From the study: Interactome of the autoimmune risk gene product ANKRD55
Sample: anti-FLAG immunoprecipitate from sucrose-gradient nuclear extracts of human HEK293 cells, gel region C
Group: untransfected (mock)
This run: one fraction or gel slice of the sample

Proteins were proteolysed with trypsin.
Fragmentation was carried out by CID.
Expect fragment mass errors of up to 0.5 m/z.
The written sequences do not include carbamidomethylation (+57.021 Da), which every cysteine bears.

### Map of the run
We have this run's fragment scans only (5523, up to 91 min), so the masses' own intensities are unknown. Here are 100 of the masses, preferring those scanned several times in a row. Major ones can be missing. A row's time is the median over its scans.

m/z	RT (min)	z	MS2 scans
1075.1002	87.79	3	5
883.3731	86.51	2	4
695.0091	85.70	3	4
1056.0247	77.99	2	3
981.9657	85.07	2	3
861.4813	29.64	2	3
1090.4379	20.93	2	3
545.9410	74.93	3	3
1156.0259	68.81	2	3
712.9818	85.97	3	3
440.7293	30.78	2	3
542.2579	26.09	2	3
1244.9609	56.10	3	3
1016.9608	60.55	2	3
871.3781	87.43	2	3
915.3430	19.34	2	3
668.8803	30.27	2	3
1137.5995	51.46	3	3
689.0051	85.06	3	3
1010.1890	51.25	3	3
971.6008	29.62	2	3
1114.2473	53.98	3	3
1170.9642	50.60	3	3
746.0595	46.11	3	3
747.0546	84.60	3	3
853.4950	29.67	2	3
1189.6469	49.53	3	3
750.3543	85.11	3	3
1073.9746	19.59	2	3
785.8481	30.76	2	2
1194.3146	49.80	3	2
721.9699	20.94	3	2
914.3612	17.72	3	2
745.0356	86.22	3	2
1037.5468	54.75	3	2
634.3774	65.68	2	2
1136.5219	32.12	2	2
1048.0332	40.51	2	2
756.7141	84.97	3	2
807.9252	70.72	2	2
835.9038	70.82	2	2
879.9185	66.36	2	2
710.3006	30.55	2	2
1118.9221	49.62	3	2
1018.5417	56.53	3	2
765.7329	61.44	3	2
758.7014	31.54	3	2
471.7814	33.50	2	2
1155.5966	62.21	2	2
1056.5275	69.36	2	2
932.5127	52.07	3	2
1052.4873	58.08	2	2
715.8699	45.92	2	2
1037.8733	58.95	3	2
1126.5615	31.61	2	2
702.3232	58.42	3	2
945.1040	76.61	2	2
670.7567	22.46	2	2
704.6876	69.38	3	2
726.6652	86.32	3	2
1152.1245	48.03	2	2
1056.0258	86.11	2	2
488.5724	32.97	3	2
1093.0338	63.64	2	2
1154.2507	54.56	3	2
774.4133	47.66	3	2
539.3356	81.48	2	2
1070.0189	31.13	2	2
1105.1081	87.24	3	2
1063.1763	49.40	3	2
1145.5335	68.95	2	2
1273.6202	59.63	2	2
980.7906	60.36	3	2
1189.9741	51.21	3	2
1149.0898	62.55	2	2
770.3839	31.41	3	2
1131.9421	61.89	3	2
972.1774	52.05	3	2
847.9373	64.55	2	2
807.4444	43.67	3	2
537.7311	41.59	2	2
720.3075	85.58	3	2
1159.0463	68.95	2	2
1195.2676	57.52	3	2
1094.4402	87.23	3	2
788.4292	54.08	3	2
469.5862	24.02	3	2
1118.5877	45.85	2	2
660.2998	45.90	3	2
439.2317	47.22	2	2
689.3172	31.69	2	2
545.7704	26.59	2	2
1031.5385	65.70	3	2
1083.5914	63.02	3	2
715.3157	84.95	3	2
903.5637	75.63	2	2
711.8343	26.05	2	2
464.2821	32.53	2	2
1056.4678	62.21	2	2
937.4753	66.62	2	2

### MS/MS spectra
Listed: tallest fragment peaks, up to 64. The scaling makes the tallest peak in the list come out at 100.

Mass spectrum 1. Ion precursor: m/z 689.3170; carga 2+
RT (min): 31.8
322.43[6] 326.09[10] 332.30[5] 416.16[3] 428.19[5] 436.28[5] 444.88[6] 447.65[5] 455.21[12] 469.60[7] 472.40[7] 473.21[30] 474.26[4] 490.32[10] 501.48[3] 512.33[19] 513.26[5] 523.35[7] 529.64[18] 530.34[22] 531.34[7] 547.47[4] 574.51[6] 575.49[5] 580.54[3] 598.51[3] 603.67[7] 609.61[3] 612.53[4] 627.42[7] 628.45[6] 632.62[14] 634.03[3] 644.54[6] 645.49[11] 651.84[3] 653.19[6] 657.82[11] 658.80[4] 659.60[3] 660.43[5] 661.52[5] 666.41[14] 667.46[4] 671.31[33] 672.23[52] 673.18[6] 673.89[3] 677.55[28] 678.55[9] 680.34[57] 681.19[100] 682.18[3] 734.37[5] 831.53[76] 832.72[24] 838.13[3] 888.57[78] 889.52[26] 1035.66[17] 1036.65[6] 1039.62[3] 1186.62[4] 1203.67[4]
Possible identities:
1. GGGGNFGPGPGSNFR (prob. 99%)
Matched peaks: y2 at 322.43, b5-NH3 at 326.09, y3 at 436.28, y9^2 at 444.88, b6-H2O at 472.40, b6-NH3 at 473.21, b6-NH3 M+1 at 474.26, b6 at 490.32, y4 at 523.35, b7-NH3 at 530.34, b7-NH3 M+1 at 531.34, b7 at 547.47, y5 at 580.54, b8-NH3 at 627.42, y13^2 at 632.62, y6-NH3 at 660.43, y6 at 677.55, y6 M+1 at 678.55, p-H2O^2 at 680.34, y7 at 734.37, y8 at 831.53, y8 M+1 at 832.72, y9 at 888.57, y9 M+1 at 889.52, y10 at 1035.66, y10 M+1 at 1036.65, b13-NH3 at 1039.62, b14-NH3 at 1186.62, b14 at 1203.67

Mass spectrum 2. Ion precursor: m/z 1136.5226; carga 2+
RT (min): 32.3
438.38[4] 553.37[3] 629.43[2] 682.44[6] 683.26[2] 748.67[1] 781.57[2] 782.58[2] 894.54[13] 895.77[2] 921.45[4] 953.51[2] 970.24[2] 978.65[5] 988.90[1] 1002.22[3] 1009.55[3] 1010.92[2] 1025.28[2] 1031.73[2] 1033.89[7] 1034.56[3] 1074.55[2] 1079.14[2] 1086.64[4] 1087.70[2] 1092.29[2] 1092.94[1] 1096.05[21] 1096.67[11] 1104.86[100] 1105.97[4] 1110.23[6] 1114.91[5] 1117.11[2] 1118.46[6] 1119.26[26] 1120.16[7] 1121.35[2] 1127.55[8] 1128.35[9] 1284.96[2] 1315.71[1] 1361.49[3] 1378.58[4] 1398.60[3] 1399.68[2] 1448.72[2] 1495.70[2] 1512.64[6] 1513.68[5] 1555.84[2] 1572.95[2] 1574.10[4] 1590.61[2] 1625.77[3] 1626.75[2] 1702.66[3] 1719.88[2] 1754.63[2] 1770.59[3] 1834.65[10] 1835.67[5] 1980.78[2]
Possible identities:
1. TSQNSELNNM(+15.99)QDLVEDYKK (prob. 99%)
Matched peaks: y3 at 438.38, y4 at 553.37, y5 at 682.44, y5 M+1 at 683.26, y6 at 781.57, y7 at 894.54, y15^2 at 921.45, y16^2 at 978.65, y8 at 1009.55, b10-NH3 at 1118.46, p-H2O^2 at 1127.55, p-NH3^2 at 1128.35, b12-NH3 at 1361.49, b12 at 1378.58, y11 at 1398.60, y11 M+1 at 1399.68, y12 at 1512.64, y12 M+1 at 1513.68, b14 at 1590.61, y13 at 1625.77, y13 M+1 at 1626.75, b15-NH3 at 1702.66, b15 at 1719.88, b16 at 1834.65, b16 M+1 at 1835.67, b17-NH3 at 1980.78

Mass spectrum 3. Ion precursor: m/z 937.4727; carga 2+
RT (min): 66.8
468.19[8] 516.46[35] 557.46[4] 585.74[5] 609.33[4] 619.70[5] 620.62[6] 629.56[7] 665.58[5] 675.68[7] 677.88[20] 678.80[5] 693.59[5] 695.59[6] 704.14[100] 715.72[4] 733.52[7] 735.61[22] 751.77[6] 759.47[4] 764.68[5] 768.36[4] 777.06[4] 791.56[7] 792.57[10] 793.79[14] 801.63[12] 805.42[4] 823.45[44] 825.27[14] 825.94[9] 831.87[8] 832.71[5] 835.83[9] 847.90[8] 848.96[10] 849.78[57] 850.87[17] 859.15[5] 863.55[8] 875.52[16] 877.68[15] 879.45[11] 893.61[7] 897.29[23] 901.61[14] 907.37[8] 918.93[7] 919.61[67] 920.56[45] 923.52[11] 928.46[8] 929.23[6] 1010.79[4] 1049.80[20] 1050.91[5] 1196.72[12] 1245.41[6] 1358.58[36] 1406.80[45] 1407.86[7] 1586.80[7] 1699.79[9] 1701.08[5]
Possible identities:
1. (-17.03)-QNLEPLFEQYINNLR (prob. 99%)
Matched peaks: b4 at 468.19, y4 at 516.46, y5 at 629.56, y11^2 at 704.14, y12^2 at 768.36, y6 at 792.57, y13^2 or b7 at 825.27, y7 at 920.56, p-H2O^2 at 928.46, y8 at 1049.80, y8 M+1 at 1050.91, y9 at 1196.72, b11 at 1358.58, y11 at 1406.80, y11 M+1 at 1407.86, b13 at 1586.80, b14 at 1699.79

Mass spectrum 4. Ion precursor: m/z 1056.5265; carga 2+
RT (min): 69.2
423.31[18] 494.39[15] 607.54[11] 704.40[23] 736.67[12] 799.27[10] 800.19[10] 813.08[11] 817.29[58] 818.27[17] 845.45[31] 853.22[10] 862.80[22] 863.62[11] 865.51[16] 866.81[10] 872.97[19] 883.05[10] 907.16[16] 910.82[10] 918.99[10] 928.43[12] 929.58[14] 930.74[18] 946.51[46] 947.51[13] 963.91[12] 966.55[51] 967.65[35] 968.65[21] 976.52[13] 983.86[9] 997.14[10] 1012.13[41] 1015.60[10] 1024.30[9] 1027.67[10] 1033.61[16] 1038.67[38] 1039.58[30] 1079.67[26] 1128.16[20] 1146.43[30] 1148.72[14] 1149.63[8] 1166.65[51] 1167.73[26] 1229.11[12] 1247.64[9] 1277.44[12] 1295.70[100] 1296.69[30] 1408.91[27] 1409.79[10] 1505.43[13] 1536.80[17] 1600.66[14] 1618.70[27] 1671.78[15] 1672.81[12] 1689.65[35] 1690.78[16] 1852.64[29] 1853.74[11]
Possible identities:
1. ADLEM(+15.99)QIESLTEELAYLK (prob. 99%)
Matched peaks: y3 at 423.31, y4 at 494.39, y5 at 607.54, b6 at 704.40, y6 at 736.67, b7-H2O at 799.27, b7-NH3 at 800.19, b7 at 817.29, b7 M+1 at 818.27, y7 at 865.51, y15^2 at 907.16, b8-H2O at 928.43, b8-NH3 at 929.58, b8 at 946.51, b8 M+1 at 947.51, y8 at 966.55, y8 M+1 at 967.65, y17-H2O^2 at 1012.13, b9-H2O at 1015.60, b9 at 1033.61, y9 at 1079.67, b10 at 1146.43, y10-H2O at 1148.72, y10-H2O M+1 at 1149.63, y10 at 1166.65, y10 M+1 at 1167.73, b11 at 1247.64, y11 at 1295.70, y11 M+1 at 1296.69, y12 at 1408.91, y12 M+1 at 1409.79, y13 at 1536.80, b14-H2O at 1600.66, b14 at 1618.70, b15-H2O at 1671.78, b15 at 1689.65, b15 M+1 at 1690.78

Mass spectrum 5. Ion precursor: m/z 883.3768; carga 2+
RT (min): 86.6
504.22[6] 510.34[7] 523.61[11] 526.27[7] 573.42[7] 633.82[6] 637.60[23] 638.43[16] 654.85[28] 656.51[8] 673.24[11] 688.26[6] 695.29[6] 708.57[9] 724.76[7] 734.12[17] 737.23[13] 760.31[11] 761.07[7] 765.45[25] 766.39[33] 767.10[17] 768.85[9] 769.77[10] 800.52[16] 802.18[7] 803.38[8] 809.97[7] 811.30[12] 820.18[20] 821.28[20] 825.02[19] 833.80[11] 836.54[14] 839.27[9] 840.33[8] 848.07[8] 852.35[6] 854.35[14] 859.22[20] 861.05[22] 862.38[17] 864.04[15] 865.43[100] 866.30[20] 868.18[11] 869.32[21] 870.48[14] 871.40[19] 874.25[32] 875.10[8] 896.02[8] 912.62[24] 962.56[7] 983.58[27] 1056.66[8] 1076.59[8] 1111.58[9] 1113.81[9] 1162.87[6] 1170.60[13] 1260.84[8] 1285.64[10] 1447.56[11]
Possible identities:
1. FSSCGGGGGSFGAGGGFGSR (prob. 99%)
Matched peaks: y16-H2O^2 at 633.82, y7 at 637.60, y8 at 708.57, y9 at 765.45, y18^2 at 766.39, y19^2 at 809.97, b10 at 854.35, p-H2O^2 at 874.25, y10 at 912.62, b11-H2O at 983.58, y12 at 1056.66, b13-H2O at 1111.58, y13 at 1113.81, y14 at 1170.60, b17 at 1447.56

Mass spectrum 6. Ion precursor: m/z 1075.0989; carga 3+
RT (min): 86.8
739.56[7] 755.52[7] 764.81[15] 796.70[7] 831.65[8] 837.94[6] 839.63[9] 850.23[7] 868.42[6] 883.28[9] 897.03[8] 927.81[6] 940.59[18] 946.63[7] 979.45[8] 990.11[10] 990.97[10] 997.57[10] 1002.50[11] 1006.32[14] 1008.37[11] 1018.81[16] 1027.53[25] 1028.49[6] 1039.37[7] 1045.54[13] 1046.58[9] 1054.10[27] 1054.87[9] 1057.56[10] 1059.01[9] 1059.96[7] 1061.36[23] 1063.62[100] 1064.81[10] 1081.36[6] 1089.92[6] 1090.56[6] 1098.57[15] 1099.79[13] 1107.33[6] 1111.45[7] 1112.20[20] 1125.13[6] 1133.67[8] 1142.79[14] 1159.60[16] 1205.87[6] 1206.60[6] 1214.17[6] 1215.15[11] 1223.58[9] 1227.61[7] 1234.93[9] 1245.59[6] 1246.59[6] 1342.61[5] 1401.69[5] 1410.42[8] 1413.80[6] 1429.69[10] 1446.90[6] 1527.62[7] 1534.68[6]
Possible identities:
1. GGSGGSHGGGSGFGGESGGSYGGGEEASGSGGGYGGGSGK (prob. 90%)
Matched peaks: y9 at 739.56, b22-H2O^2 at 868.42, b23-H2O^2 at 897.03, y12 at 940.59, y23^2 at 946.63, y24^2 or b25-H2O^2 at 990.11, b13 at 1002.50, y37^3 at 1008.37, y13 at 1027.53, y13 M+1 at 1028.49, y25-H2O^2 at 1045.54, b26^2 at 1063.62, y14 at 1098.57, y27^2 at 1111.45, b28-H2O^2 at 1133.67, b28^2 at 1142.79, y15 at 1227.61, b16 at 1245.59, y33^2 at 1342.61, y17 at 1413.80, y19 at 1527.62

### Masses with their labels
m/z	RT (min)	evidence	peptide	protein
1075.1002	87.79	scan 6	GGSGGSHGGGSGFGGESGGSYGGGEEASGSGGGYGGGSGK	KRT9 (or a close relative), a contaminant
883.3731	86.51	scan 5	FSSCGGGGGSFGAGGGFGSR	KRT1 (or a close relative), a contaminant
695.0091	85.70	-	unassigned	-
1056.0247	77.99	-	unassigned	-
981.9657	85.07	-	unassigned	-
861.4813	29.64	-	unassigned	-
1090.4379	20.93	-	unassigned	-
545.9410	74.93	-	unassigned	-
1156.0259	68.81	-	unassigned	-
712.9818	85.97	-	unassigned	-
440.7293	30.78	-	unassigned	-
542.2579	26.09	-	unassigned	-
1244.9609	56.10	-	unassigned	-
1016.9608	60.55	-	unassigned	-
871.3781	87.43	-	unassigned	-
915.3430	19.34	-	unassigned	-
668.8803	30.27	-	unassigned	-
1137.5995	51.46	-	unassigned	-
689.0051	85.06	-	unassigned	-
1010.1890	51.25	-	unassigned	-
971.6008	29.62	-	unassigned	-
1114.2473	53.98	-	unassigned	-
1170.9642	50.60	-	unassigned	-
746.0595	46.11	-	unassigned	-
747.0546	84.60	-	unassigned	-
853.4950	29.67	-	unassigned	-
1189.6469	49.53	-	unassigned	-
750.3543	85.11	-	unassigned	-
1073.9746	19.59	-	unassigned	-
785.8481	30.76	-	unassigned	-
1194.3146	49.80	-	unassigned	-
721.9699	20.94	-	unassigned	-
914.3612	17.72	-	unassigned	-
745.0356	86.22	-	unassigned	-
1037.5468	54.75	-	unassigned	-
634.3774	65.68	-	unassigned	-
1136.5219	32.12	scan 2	TSQNSELNNM(+15.99)QDLVEDYKK	KRT2 (or a close relative), a contaminant
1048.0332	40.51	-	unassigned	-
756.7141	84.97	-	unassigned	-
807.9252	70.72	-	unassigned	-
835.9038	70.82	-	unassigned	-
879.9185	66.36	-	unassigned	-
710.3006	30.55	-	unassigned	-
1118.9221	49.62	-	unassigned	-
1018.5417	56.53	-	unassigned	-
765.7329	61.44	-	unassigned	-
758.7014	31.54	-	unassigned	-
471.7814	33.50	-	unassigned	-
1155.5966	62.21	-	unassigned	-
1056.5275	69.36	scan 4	ADLEM(+15.99)QIESLTEELAYLK	KRT10 (or a close relative), a contaminant
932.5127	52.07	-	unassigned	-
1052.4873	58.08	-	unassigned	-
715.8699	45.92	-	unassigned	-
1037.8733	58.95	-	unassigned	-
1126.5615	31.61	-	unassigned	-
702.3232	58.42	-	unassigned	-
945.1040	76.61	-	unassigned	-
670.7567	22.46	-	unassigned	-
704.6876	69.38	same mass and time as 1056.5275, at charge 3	ADLEM(+15.99)QIESLTEELAYLK	KRT10 (or a close relative), a contaminant
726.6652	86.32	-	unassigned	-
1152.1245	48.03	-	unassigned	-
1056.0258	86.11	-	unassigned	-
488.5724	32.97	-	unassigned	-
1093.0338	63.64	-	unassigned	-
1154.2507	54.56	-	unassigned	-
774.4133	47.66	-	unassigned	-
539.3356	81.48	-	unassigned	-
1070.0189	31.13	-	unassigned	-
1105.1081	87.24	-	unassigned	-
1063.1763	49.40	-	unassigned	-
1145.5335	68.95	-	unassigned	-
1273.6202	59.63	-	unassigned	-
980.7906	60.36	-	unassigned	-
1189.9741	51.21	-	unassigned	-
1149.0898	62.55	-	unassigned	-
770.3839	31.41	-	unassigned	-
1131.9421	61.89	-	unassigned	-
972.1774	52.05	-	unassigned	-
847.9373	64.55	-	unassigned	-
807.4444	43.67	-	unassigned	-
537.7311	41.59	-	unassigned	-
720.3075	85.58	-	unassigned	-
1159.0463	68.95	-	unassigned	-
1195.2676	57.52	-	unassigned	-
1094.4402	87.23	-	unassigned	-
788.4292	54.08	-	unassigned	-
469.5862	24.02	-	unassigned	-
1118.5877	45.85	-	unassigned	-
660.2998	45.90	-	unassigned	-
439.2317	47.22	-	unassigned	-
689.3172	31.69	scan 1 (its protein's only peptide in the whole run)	GGGGNFGPGPGSNFR	HNRNPA2B1 (rests on one peptide)
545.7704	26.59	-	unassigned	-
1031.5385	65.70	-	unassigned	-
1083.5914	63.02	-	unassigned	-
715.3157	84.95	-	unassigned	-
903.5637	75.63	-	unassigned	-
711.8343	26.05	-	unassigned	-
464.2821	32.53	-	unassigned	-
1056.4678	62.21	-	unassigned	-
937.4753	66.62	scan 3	(-17.03)-QNLEPLFEQYINNLR	KRT5 (or a close relative), a contaminant

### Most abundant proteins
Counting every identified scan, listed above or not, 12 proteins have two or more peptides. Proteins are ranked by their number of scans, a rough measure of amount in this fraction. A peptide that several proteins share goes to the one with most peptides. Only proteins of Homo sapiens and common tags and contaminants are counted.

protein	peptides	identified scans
Trypsin (P00761, Sus scrofa), a common contaminant	20	96
Keratin, type II cytoskeletal 1 (KRT1, P04264), a common contaminant	31	50
Keratin, type I cytoskeletal 9 (KRT9, P35527), a common contaminant	19	33
Keratin, type I cytoskeletal 10 (KRT10, P13645), a common contaminant	25	29
Keratin, type II cytoskeletal 2 epidermal (KRT2, P35908), a common contaminant	22	27
Keratin, type I cytoskeletal 14 (KRT14, P02533), a common contaminant	11	11
Keratin, type II cytoskeletal 5 (KRT5, P13647), a common contaminant	7	7
Keratin, type II cytoskeletal 6A (KRT6A, P02538), a common contaminant	6	6
Keratin, type I cytoskeletal 16 (KRT16, P08779), a common contaminant	3	3
Keratin, type II cytoskeletal 4 (KRT4, P19013), a common contaminant	3	3
Histone H4 (H4C1, P62805)	2	2
Nucleophosmin (NPM1, P06748)	2	2